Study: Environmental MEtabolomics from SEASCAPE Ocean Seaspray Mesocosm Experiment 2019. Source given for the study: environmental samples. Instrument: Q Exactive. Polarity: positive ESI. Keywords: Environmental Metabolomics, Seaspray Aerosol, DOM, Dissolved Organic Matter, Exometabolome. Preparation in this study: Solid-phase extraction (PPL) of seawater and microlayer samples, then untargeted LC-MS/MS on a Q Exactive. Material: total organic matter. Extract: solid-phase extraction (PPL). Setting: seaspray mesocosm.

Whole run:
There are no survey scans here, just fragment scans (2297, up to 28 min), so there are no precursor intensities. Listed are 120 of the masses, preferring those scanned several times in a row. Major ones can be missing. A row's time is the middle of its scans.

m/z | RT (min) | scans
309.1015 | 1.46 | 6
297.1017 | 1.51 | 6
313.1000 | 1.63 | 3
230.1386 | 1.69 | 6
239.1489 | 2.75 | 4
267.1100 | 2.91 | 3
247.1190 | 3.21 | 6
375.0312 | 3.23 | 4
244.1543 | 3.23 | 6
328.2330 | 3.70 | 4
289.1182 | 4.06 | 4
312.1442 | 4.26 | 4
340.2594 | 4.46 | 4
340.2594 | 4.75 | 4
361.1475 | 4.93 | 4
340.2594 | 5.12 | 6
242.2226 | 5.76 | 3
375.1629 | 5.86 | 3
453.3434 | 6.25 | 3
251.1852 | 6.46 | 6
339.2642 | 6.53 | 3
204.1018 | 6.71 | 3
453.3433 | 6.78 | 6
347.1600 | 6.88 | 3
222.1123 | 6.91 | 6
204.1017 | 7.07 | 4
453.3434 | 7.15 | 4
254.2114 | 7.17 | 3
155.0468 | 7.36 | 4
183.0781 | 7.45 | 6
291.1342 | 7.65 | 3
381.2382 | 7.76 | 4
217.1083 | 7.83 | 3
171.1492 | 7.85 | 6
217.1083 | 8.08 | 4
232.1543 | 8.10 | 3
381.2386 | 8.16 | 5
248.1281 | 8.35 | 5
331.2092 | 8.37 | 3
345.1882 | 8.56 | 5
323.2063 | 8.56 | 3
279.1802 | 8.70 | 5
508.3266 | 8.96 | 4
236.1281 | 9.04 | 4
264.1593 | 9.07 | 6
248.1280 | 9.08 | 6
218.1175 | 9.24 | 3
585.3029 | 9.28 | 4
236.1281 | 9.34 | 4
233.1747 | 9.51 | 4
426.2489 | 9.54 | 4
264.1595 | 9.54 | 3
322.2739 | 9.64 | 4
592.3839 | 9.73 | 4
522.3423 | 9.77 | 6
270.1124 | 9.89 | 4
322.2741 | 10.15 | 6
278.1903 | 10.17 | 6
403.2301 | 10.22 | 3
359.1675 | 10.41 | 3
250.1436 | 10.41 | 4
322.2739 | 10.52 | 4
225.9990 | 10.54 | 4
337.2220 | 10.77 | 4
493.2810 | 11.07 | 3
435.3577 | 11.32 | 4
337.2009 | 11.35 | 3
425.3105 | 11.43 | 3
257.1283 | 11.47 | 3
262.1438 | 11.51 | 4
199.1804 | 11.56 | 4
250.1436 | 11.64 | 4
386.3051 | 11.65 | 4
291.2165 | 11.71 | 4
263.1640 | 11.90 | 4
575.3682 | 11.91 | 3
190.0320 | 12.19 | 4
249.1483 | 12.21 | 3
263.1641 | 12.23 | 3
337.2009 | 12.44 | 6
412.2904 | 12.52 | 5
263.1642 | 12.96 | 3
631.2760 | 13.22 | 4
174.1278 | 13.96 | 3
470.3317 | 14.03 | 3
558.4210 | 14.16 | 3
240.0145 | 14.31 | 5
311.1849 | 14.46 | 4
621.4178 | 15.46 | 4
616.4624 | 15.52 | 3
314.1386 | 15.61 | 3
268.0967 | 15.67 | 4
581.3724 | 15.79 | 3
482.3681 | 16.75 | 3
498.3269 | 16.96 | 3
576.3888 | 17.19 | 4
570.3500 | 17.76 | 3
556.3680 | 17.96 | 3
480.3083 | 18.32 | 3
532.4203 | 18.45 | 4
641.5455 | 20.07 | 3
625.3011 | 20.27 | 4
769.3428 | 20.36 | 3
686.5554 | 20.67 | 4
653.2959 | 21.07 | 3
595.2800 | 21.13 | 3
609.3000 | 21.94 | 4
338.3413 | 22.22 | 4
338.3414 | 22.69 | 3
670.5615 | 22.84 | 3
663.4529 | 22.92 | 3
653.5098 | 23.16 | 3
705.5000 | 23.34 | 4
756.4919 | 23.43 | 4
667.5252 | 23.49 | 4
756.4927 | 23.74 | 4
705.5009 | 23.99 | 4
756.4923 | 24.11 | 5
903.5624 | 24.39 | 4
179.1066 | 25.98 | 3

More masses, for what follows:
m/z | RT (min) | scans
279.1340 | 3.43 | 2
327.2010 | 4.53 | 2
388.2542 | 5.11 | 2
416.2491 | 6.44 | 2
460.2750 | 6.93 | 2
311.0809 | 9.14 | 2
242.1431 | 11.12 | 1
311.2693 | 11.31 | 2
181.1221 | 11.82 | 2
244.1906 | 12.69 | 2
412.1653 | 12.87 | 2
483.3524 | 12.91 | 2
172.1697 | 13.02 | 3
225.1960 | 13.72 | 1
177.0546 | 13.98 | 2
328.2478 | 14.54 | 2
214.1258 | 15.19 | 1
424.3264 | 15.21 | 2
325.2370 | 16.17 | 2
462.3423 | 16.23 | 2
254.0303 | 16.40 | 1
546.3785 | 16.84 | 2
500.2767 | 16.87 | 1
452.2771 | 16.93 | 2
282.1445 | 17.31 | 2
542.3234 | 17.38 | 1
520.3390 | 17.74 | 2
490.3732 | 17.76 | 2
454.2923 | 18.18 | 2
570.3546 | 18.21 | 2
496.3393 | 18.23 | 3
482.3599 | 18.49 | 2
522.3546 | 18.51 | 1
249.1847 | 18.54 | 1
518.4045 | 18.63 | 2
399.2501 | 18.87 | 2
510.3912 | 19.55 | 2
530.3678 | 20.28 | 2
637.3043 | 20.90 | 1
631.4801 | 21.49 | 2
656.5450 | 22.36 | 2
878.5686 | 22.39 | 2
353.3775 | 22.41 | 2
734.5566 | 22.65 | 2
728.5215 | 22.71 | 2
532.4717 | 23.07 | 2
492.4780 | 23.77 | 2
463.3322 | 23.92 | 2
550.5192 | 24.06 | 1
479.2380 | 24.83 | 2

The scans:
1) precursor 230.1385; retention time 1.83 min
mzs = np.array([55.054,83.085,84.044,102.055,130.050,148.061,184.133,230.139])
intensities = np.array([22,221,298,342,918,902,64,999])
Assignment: Level 2: C11H19NO4 | [M+H]+ | O=C(O)CCC(NC1CCCCC1)C(=O)O

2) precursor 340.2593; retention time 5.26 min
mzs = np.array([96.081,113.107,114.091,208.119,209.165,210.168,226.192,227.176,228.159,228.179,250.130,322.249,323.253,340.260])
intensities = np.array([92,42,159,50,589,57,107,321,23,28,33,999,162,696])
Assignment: Neutral losses: H2O to 322.249. Peaks explained: 322.249 C18H32N3O2+, 209.165 C12H21N2O+. Likely O=C1CCCCCNC(=O)CCCCCNC(=O)CCCCCN1 (C18H33N3O3, [M+H]+).
Candidates for C18H33N3O3 [M+H]+, with the chance of each:
0.75 O=C1CCCCCNC(=O)CCCCCNC(=O)CCCCCN1
0.25 something else

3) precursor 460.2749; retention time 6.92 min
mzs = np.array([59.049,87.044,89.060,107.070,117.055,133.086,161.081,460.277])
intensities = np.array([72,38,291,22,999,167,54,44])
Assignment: Likely COC(=O)COCCOCCOCCOCCOCCOCCOCCOCCO (C19H38O11, [M+NH4]+).
Candidates for C19H38O11 [M+NH4]+, with the chance of each:
0.74 COC(=O)COCCOCCOCCOCCOCCOCCOCCOCCO
0.05 O=C(O)CCOCCOCCOCCOCCOCCOCCOCCOCCO
0.21 something else

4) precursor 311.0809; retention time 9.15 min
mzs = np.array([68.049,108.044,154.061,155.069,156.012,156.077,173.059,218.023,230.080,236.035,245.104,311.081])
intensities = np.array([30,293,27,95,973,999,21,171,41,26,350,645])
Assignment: C12H14N4O4S, seen as [M+H]+. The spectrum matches Sulfadimethoxine, COc1cc(NS(=O)(=O)c2ccc(N)cc2)nc(OC)n1 (MSI level 2).

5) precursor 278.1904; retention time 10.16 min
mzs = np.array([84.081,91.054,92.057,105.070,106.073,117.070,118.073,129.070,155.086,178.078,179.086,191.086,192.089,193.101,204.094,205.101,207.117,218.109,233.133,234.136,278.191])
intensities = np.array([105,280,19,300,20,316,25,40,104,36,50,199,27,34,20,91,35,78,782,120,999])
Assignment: Fragment formulas: 233.133 C18H17+, 117.070 C9H9+, 105.070 C8H9+. Amitriptyline, C20H23N, [M+H]+, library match (level 2). SMILES CN(C)CCC=C1c2ccccc2CCc2ccccc21

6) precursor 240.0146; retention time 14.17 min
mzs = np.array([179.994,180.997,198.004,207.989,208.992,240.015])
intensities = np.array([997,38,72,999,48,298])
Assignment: Neutral losses: CH4O to 207.989, C2H4O2 to 179.994. Likely methyl 2-(1,3-benzothiazol-2-ylsulfanyl)acetate, COC(=O)CSc1nc2ccccc2s1 (C10H9NO2S2, [M+H]+).
Candidates for C10H9NO2S2 [M+H]+, with the chance of each:
0.80 methyl 2-(1,3-benzothiazol-2-ylsulfanyl)acetate, COC(=O)CSc1nc2ccccc2s1
0.20 something else

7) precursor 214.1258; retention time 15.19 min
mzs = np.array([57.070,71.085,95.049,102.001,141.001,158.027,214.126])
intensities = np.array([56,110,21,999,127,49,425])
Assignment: Assigned product ions: 102.001 C3H4NOS+, 71.085 C5H11+, 57.070 C4H9+. [M+H]+ of C11H19NOS: Octhilinone, CCCCCCCCn1sccc1=O.
Candidates for C11H19NOS [M+H]+, with the chance of each:
0.91 Octhilinone, CCCCCCCCn1sccc1=O
0.09 something else

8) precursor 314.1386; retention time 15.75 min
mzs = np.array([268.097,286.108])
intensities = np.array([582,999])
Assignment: Neutral losses: C2H4 to 286.108, C2H6O to 268.097. Likely Coumarin 314, CCOC(=O)c1cc2cc3c4c(c2oc1=O)CCCN4CCC3 (C18H19NO4, [M+H]+).
Candidates for C18H19NO4 [M+H]+, with the chance of each:
0.87 Coumarin 314, CCOC(=O)c1cc2cc3c4c(c2oc1=O)CCCN4CCC3
0.13 something else

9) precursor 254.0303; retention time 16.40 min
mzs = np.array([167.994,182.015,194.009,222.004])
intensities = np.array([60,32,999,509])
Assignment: Neutral losses: CH4O to 222.004, C2H4O2 to 194.009. Peaks explained: 222.004 C10H8NOS2+, 194.009 C9H8NS2+. [M+H]+ of C11H11NO2S2; best candidate, uncertain: methyl 2-(1,3-benzothiazol-2-ylsulfanyl)propanoate, COC(=O)C(C)Sc1nc2ccccc2s1. Likely class: Benzothiazoles.
Candidates for C11H11NO2S2 [M+H]+, with the chance of each:
0.50 methyl 2-(1,3-benzothiazol-2-ylsulfanyl)propanoate, COC(=O)C(C)Sc1nc2ccccc2s1
0.50 something else

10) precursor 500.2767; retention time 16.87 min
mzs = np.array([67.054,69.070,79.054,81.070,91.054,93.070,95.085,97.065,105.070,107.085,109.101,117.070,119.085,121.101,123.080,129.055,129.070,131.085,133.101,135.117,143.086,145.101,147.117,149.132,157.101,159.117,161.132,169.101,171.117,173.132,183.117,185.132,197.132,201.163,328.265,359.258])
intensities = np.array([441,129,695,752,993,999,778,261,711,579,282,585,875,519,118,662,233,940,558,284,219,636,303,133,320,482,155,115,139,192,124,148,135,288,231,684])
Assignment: Peaks explained: 131.085 C10H11+, 119.085 C9H11+, 95.085 C7H11+, 93.070 C7H9+, 91.054 C7H7+, 81.070 C6H9+. LPE 20:5, C25H42NO7P, [M+H]+; lysophosphatidylethanolamine by its class-specific fragments.

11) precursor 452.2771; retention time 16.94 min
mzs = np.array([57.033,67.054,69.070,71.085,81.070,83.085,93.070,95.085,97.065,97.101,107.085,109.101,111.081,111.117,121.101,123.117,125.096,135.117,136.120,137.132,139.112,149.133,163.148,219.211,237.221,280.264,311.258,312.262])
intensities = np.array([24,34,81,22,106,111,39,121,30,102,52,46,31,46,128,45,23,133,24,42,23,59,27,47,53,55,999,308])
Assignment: Assigned product ions: 311.258 C19H35O3+, 135.117 C10H15+. Fragments are those of a lysophosphatidylethanolamine. Mass fits LPE 16:1, C21H42NO7P, as [M+H]+.

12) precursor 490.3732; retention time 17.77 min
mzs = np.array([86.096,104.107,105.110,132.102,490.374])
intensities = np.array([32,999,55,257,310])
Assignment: [M+H]+ of C26H51NO7; probably LDGCC 16:0, CCCCCCCCCCCCCCCC(=O)OCC(O)COC(OCC[N+](C)(C)C)C(=O)[O-] or a near isomer.

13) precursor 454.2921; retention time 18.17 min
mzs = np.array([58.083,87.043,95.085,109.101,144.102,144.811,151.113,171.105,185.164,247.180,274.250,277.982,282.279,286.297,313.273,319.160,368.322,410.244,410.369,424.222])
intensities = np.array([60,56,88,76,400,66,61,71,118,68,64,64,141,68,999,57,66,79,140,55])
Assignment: [M+H]+ of LPE 16:0, C21H44NO7P (rule-based lipid annotation).

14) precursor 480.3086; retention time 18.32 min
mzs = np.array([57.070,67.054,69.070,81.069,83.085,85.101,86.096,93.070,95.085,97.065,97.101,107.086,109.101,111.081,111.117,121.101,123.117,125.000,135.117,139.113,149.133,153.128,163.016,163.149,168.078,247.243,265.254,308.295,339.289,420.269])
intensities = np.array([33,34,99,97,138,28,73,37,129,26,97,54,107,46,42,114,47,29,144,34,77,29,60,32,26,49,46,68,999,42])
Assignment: Assigned product ions: 339.289 C21H39O3+, 135.117 C10H15+, 83.085 C6H11+. Fragments are those of a lysophosphatidylethanolamine. Mass fits LPE 18:1, C23H46NO7P, as [M+H]+.

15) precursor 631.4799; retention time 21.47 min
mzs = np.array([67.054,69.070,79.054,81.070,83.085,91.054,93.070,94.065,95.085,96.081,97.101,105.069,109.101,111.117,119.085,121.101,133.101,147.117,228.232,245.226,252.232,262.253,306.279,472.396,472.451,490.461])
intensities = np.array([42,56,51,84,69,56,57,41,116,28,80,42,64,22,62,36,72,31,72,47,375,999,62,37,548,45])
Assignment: [M+H]+ of PE-Cer 32:2;O2, C34H67N2O6P.

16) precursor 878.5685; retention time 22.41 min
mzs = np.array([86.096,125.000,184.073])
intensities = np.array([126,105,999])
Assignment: Lipid: PC 44:12 (C52H80NO8P, [M+H]+).

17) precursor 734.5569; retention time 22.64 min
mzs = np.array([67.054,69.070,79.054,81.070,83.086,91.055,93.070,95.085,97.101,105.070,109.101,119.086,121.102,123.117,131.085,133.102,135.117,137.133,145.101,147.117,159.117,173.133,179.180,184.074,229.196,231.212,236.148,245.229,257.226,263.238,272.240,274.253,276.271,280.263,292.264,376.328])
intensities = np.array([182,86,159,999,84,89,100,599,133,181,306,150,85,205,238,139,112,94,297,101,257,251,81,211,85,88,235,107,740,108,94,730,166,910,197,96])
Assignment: Probably HexCer 37:4;O3, C43H77NO9, as [M+H-H2O]+.

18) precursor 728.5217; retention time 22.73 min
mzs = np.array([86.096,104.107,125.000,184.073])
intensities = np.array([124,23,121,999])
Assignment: Peaks explained: 184.073 C5H15NO4P+, 125.000 C2H6O4P+, 86.096 C5H12N+. [M+H]+ of PC 32:3, C40H74NO8P (rule-based lipid annotation). Sum composition; the individual chains are not resolved.

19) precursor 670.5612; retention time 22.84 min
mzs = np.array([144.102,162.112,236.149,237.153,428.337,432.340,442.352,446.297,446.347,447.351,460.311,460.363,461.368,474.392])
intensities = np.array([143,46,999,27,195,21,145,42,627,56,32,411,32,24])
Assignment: Lipid: DGTS 29:0 (C39H75NO7, [M+H]+).

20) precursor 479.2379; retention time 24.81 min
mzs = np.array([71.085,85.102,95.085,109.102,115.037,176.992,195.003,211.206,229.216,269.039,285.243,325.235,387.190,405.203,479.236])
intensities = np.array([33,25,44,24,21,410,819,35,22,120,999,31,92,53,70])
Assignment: Tentatively the lipid LPG 14:0 (C20H41O9P, [M+Na]+).

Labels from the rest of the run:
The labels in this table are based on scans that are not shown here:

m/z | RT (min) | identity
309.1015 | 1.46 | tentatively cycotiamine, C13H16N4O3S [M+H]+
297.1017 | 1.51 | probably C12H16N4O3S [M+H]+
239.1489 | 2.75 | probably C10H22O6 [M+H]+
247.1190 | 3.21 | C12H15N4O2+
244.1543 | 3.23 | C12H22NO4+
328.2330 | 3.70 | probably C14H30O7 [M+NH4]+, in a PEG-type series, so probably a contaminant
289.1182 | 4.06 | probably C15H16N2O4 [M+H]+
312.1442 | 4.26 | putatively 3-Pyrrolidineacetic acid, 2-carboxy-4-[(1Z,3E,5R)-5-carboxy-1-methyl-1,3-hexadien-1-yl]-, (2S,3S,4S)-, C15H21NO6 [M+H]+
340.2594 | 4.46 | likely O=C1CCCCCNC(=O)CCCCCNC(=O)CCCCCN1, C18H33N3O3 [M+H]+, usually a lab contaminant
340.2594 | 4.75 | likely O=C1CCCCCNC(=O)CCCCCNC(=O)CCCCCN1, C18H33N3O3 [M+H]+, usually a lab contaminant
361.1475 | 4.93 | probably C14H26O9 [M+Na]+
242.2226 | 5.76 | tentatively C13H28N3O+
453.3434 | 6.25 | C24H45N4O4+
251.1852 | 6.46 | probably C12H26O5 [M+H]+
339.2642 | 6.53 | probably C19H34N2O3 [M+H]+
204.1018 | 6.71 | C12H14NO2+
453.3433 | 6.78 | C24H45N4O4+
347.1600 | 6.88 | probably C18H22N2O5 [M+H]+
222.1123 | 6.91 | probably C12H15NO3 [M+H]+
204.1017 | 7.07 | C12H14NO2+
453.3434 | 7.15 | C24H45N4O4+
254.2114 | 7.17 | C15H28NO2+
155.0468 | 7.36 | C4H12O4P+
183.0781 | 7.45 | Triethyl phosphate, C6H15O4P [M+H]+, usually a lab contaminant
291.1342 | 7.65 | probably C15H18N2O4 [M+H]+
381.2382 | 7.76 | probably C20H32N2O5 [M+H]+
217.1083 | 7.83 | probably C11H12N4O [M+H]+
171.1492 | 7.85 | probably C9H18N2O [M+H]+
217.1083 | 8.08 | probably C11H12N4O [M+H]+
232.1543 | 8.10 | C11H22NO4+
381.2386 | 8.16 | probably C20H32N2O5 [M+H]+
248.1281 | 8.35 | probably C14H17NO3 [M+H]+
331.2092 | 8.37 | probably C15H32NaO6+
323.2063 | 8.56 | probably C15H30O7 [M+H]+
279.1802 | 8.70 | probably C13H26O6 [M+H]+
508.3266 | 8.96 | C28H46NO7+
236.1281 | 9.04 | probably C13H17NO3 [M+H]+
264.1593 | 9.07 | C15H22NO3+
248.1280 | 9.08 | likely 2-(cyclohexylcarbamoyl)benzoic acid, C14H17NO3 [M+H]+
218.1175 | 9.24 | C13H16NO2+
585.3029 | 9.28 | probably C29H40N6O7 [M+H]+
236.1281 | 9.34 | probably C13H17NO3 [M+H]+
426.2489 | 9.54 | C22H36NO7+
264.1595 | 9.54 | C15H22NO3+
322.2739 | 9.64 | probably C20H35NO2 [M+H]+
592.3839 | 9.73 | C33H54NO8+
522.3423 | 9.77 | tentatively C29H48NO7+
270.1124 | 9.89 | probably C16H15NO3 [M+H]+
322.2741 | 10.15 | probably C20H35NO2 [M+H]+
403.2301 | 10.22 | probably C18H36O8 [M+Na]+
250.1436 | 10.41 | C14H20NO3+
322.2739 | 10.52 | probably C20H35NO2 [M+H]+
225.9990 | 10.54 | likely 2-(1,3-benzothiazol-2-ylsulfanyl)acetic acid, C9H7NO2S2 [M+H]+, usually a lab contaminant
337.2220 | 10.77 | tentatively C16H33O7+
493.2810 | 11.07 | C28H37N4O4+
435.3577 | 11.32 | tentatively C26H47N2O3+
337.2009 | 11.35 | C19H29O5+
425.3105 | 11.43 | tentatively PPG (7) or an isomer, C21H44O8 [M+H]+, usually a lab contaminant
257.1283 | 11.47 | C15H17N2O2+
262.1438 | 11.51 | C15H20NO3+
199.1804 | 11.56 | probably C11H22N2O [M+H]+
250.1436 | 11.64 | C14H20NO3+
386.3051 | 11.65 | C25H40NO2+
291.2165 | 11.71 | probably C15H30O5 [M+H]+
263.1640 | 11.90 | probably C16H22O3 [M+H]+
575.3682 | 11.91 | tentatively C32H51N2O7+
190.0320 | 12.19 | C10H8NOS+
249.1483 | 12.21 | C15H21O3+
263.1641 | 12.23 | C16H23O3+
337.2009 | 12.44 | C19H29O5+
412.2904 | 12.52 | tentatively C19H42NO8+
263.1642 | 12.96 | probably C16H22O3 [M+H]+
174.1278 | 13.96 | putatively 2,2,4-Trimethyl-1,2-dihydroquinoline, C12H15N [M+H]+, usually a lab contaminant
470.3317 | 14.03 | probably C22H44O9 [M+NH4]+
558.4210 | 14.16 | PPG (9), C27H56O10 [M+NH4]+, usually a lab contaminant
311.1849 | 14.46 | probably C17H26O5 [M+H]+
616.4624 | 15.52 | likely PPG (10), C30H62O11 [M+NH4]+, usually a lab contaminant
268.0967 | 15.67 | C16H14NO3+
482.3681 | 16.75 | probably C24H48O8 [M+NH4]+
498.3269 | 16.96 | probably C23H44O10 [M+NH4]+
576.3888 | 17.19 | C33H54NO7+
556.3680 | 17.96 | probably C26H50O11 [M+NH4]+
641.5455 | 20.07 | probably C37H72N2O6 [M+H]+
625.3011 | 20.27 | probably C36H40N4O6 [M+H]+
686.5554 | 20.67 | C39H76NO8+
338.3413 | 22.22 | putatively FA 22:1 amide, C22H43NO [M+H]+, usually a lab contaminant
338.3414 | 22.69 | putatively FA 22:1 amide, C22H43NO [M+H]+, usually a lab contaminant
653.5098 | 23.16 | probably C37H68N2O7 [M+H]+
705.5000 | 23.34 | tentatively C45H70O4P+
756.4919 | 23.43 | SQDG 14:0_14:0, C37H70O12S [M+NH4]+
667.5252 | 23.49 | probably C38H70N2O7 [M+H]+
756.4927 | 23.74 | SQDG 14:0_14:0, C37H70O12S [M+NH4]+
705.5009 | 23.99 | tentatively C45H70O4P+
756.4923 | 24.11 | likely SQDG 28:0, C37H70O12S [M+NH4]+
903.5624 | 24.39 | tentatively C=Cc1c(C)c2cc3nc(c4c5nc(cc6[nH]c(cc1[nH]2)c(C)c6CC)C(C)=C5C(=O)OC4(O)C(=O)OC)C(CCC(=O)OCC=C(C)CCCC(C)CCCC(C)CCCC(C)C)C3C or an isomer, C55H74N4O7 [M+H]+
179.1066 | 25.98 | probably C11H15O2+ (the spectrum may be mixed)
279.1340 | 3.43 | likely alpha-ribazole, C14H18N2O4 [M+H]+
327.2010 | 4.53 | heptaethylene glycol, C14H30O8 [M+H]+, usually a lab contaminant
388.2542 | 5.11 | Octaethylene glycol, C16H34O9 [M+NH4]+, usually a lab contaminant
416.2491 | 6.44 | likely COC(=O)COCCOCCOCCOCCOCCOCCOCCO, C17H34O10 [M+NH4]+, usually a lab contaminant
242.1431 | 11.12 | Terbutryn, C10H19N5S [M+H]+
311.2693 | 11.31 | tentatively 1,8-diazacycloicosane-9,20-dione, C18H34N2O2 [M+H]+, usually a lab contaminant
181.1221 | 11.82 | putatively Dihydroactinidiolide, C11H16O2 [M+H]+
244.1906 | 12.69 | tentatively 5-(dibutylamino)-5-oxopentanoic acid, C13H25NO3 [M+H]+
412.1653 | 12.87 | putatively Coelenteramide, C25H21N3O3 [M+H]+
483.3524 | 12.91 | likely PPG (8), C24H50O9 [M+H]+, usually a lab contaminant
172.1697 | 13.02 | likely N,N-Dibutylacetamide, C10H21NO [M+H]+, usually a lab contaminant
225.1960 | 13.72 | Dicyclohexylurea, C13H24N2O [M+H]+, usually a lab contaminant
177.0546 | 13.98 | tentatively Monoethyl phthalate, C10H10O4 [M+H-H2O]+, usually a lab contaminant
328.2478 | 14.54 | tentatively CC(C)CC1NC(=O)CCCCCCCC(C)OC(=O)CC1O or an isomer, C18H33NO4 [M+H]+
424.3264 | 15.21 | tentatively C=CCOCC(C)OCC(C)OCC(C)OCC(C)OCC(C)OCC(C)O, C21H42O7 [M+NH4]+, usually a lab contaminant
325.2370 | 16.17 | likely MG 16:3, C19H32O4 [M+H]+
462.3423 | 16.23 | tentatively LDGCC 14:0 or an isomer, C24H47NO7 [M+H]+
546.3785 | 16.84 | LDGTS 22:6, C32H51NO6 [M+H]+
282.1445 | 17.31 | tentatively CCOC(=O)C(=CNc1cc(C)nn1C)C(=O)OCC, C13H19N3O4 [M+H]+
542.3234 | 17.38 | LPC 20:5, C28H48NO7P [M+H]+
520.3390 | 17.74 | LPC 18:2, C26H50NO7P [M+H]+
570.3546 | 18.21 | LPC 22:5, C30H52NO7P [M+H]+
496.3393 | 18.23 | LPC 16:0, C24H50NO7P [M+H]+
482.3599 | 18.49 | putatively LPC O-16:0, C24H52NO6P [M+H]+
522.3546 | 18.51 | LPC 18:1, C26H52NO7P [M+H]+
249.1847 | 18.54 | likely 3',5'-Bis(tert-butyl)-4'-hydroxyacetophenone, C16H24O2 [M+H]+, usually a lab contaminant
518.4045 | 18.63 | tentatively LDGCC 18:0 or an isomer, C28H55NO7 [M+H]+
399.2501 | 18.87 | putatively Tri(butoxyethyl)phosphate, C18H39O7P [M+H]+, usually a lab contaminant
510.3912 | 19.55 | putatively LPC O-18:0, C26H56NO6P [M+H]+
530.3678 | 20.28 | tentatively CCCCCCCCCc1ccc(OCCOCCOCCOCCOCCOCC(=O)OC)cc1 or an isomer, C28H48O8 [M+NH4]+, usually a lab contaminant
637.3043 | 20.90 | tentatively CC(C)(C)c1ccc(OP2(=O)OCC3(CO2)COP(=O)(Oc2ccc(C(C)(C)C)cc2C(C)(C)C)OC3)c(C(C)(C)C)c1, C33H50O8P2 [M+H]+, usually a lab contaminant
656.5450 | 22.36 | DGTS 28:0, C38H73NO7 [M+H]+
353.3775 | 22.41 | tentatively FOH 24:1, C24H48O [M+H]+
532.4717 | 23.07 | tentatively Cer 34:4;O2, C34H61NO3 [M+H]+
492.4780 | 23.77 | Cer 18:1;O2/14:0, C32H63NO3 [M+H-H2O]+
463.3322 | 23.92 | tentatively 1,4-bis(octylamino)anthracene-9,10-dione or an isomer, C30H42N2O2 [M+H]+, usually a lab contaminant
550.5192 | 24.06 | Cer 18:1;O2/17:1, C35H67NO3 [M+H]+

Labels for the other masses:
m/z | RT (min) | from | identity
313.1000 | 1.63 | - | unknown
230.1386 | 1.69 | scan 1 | putatively O=C(O)CCC(NC1CCCCC1)C(=O)O, C11H19NO4 [M+H]+
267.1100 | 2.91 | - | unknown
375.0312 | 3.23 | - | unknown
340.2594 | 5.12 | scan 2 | likely O=C1CCCCCNC(=O)CCCCCNC(=O)CCCCCN1, C18H33N3O3 [M+H]+, usually a lab contaminant
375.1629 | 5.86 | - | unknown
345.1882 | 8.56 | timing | probably [M+Na]+ of the molecule that gives 323.2063 (C15H30O7)
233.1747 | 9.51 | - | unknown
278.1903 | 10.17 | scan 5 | putatively Amitriptyline, C20H23N [M+H]+
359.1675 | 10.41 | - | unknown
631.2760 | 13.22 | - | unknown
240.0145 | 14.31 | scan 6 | likely methyl 2-(1,3-benzothiazol-2-ylsulfanyl)acetate, C10H9NO2S2 [M+H]+, usually a lab contaminant
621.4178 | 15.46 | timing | probably [M+Na]+ of the molecule that gives 616.4624 (likely PPG (10)), usually a lab contaminant
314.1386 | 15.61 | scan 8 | likely Coumarin 314, C18H19NO4 [M+H]+, usually a lab contaminant
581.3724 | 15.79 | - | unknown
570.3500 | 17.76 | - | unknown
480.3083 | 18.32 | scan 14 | LPE 18:1, C23H46NO7P [M+H]+
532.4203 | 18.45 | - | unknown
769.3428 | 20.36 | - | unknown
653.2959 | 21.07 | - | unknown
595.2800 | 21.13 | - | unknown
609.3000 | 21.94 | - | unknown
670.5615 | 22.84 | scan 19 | DGTS 29:0, C39H75NO7 [M+H]+
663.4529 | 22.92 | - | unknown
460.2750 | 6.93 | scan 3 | likely COC(=O)COCCOCCOCCOCCOCCOCCOCCOCCO, C19H38O11 [M+NH4]+, usually a lab contaminant
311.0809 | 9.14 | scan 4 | putatively Sulfadimethoxine, C12H14N4O4S [M+H]+, often an added standard
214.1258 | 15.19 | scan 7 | Octhilinone, C11H19NOS [M+H]+, usually a lab contaminant
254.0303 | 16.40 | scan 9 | tentatively methyl 2-(1,3-benzothiazol-2-ylsulfanyl)propanoate, C11H11NO2S2 [M+H]+
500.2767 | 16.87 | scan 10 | LPE 20:5, C25H42NO7P [M+H]+
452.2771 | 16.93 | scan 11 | LPE 16:1, C21H42NO7P [M+H]+
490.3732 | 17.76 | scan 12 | likely LDGCC 16:0 or an isomer, C26H51NO7 [M+H]+
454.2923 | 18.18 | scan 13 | LPE 16:0, C21H44NO7P [M+H]+
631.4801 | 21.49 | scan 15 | PE-Cer 32:2;O2, C34H67N2O6P [M+H]+
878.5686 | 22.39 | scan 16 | PC 44:12, C52H80NO8P [M+H]+
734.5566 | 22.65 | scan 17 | likely HexCer 37:4;O3, C43H77NO9 [M+H-H2O]+
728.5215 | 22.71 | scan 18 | PC 32:3, C40H74NO8P [M+H]+
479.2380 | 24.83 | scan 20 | tentatively LPG 14:0, C20H41O9P [M+Na]+

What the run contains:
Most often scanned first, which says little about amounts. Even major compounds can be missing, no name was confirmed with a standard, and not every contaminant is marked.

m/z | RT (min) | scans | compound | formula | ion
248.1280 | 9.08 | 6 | likely 2-(cyclohexylcarbamoyl)benzoic acid | C14H17NO3 | [M+H]+
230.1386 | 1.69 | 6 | putatively O=C(O)CCC(NC1CCCCC1)C(=O)O | C11H19NO4 | [M+H]+
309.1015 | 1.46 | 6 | tentatively cycotiamine | C13H16N4O3S | [M+H]+
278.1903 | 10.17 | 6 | putatively Amitriptyline | C20H23N | [M+H]+
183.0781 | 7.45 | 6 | Triethyl phosphate, usually a lab contaminant | C6H15O4P | [M+H]+
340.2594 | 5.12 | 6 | likely O=C1CCCCCNC(=O)CCCCCNC(=O)CCCCCN1, usually a lab contaminant | C18H33N3O3 | [M+H]+
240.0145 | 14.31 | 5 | likely methyl 2-(1,3-benzothiazol-2-ylsulfanyl)acetate, usually a lab contaminant | C10H9NO2S2 | [M+H]+
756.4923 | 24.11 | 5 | likely SQDG 28:0 | C37H70O12S | [M+NH4]+
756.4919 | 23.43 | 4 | SQDG 14:0_14:0 | C37H70O12S | [M+NH4]+
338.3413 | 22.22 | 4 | putatively FA 22:1 amide, usually a lab contaminant | C22H43NO | [M+H]+
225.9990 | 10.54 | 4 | likely 2-(1,3-benzothiazol-2-ylsulfanyl)acetic acid, usually a lab contaminant | C9H7NO2S2 | [M+H]+
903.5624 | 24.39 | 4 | tentatively C=Cc1c(C)c2cc3nc(c4c5nc(cc6[nH]c(cc1[nH]2)c(C)c6CC)C(C)=C5C(=O)OC4(O)C(=O)OC)C(CCC(=O)OCC=C(C)CCCC(C)CCCC(C)CCCC(C)C)C3C or an isomer | C55H74N4O7 | [M+H]+
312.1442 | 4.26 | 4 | putatively 3-Pyrrolidineacetic acid, 2-carboxy-4-[(1Z,3E,5R)-5-carboxy-1-methyl-1,3-hexadien-1-yl]-, (2S,3S,4S)- | C15H21NO6 | [M+H]+
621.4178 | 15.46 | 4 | likely PPG (10), usually a lab contaminant | C30H62O11 | probably [M+Na]+
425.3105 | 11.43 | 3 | tentatively PPG (7) or an isomer, usually a lab contaminant | C21H44O8 | [M+H]+
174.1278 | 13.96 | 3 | putatively 2,2,4-Trimethyl-1,2-dihydroquinoline, usually a lab contaminant | C12H15N | [M+H]+
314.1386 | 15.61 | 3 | likely Coumarin 314, usually a lab contaminant | C18H19NO4 | [M+H]+
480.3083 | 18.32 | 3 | LPE 18:1 | C23H46NO7P | [M+H]+
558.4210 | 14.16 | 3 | PPG (9), usually a lab contaminant | C27H56O10 | [M+NH4]+
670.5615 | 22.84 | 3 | DGTS 29:0 | C39H75NO7 | [M+H]+
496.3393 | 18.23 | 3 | LPC 16:0 | C24H50NO7P | [M+H]+
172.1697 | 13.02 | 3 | likely N,N-Dibutylacetamide, usually a lab contaminant | C10H21NO | [M+H]+
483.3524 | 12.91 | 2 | likely PPG (8), usually a lab contaminant | C24H50O9 | [M+H]+
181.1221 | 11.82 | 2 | putatively Dihydroactinidiolide | C11H16O2 | [M+H]+
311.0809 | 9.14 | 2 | putatively Sulfadimethoxine, often an added standard | C12H14N4O4S | [M+H]+
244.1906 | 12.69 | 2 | tentatively 5-(dibutylamino)-5-oxopentanoic acid | C13H25NO3 | [M+H]+
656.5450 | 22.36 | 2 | DGTS 28:0 | C38H73NO7 | [M+H]+
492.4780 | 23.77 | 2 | Cer 18:1;O2/14:0 | C32H63NO3 | [M+H-H2O]+
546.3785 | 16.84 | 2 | LDGTS 22:6 | C32H51NO6 | [M+H]+
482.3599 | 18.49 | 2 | putatively LPC O-16:0 | C24H52NO6P | [M+H]+
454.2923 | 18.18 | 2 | LPE 16:0 | C21H44NO7P | [M+H]+
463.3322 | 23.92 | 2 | tentatively 1,4-bis(octylamino)anthracene-9,10-dione or an isomer, usually a lab contaminant | C30H42N2O2 | [M+H]+
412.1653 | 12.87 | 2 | putatively Coelenteramide | C25H21N3O3 | [M+H]+
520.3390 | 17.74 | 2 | LPC 18:2 | C26H50NO7P | [M+H]+
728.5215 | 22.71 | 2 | PC 32:3 | C40H74NO8P | [M+H]+
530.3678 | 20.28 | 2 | tentatively CCCCCCCCCc1ccc(OCCOCCOCCOCCOCCOCC(=O)OC)cc1 or an isomer, usually a lab contaminant | C28H48O8 | [M+NH4]+
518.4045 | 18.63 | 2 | tentatively LDGCC 18:0 or an isomer | C28H55NO7 | [M+H]+
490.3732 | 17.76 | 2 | likely LDGCC 16:0 or an isomer | C26H51NO7 | [M+H]+
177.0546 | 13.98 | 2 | tentatively Monoethyl phthalate, usually a lab contaminant | C10H10O4 | [M+H-H2O]+
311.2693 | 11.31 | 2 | tentatively 1,8-diazacycloicosane-9,20-dione, usually a lab contaminant | C18H34N2O2 | [M+H]+
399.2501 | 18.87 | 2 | putatively Tri(butoxyethyl)phosphate, usually a lab contaminant | C18H39O7P | [M+H]+
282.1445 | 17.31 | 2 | tentatively CCOC(=O)C(=CNc1cc(C)nn1C)C(=O)OCC | C13H19N3O4 | [M+H]+
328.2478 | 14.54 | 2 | tentatively CC(C)CC1NC(=O)CCCCCCCC(C)OC(=O)CC1O or an isomer | C18H33NO4 | [M+H]+
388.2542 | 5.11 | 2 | Octaethylene glycol, usually a lab contaminant | C16H34O9 | [M+NH4]+
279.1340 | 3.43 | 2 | likely alpha-ribazole | C14H18N2O4 | [M+H]+
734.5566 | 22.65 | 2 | likely HexCer 37:4;O3 | C43H77NO9 | [M+H-H2O]+
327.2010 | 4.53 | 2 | heptaethylene glycol, usually a lab contaminant | C14H30O8 | [M+H]+
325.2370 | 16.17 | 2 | likely MG 16:3 | C19H32O4 | [M+H]+
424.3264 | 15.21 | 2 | tentatively C=CCOCC(C)OCC(C)OCC(C)OCC(C)OCC(C)OCC(C)O, usually a lab contaminant | C21H42O7 | [M+NH4]+
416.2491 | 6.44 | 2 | likely COC(=O)COCCOCCOCCOCCOCCOCCOCCO, usually a lab contaminant | C17H34O10 | [M+NH4]+
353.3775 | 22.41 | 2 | tentatively FOH 24:1 | C24H48O | [M+H]+
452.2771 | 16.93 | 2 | LPE 16:1 | C21H42NO7P | [M+H]+
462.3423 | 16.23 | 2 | tentatively LDGCC 14:0 or an isomer | C24H47NO7 | [M+H]+
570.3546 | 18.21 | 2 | LPC 22:5 | C30H52NO7P | [M+H]+
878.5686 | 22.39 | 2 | PC 44:12 | C52H80NO8P | [M+H]+
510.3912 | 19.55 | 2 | putatively LPC O-18:0 | C26H56NO6P | [M+H]+
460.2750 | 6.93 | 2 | likely COC(=O)COCCOCCOCCOCCOCCOCCOCCOCCO, usually a lab contaminant | C19H38O11 | [M+NH4]+
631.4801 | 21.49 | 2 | PE-Cer 32:2;O2 | C34H67N2O6P | [M+H]+
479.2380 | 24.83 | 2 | tentatively LPG 14:0 | C20H41O9P | [M+Na]+
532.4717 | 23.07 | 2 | tentatively Cer 34:4;O2 | C34H61NO3 | [M+H]+
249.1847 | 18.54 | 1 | likely 3',5'-Bis(tert-butyl)-4'-hydroxyacetophenone, usually a lab contaminant | C16H24O2 | [M+H]+
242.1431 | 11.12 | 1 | Terbutryn | C10H19N5S | [M+H]+
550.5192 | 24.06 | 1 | Cer 18:1;O2/17:1 | C35H67NO3 | [M+H]+
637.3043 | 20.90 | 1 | tentatively CC(C)(C)c1ccc(OP2(=O)OCC3(CO2)COP(=O)(Oc2ccc(C(C)(C)C)cc2C(C)(C)C)OC3)c(C(C)(C)C)c1, usually a lab contaminant | C33H50O8P2 | [M+H]+
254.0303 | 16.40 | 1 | tentatively methyl 2-(1,3-benzothiazol-2-ylsulfanyl)propanoate | C11H11NO2S2 | [M+H]+
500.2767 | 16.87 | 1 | LPE 20:5 | C25H42NO7P | [M+H]+
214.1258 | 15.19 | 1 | Octhilinone, usually a lab contaminant | C11H19NOS | [M+H]+
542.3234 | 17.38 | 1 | LPC 20:5 | C28H48NO7P | [M+H]+
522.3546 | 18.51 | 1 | LPC 18:1 | C26H52NO7P | [M+H]+
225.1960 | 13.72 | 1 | Dicyclohexylurea, usually a lab contaminant | C13H24N2O | [M+H]+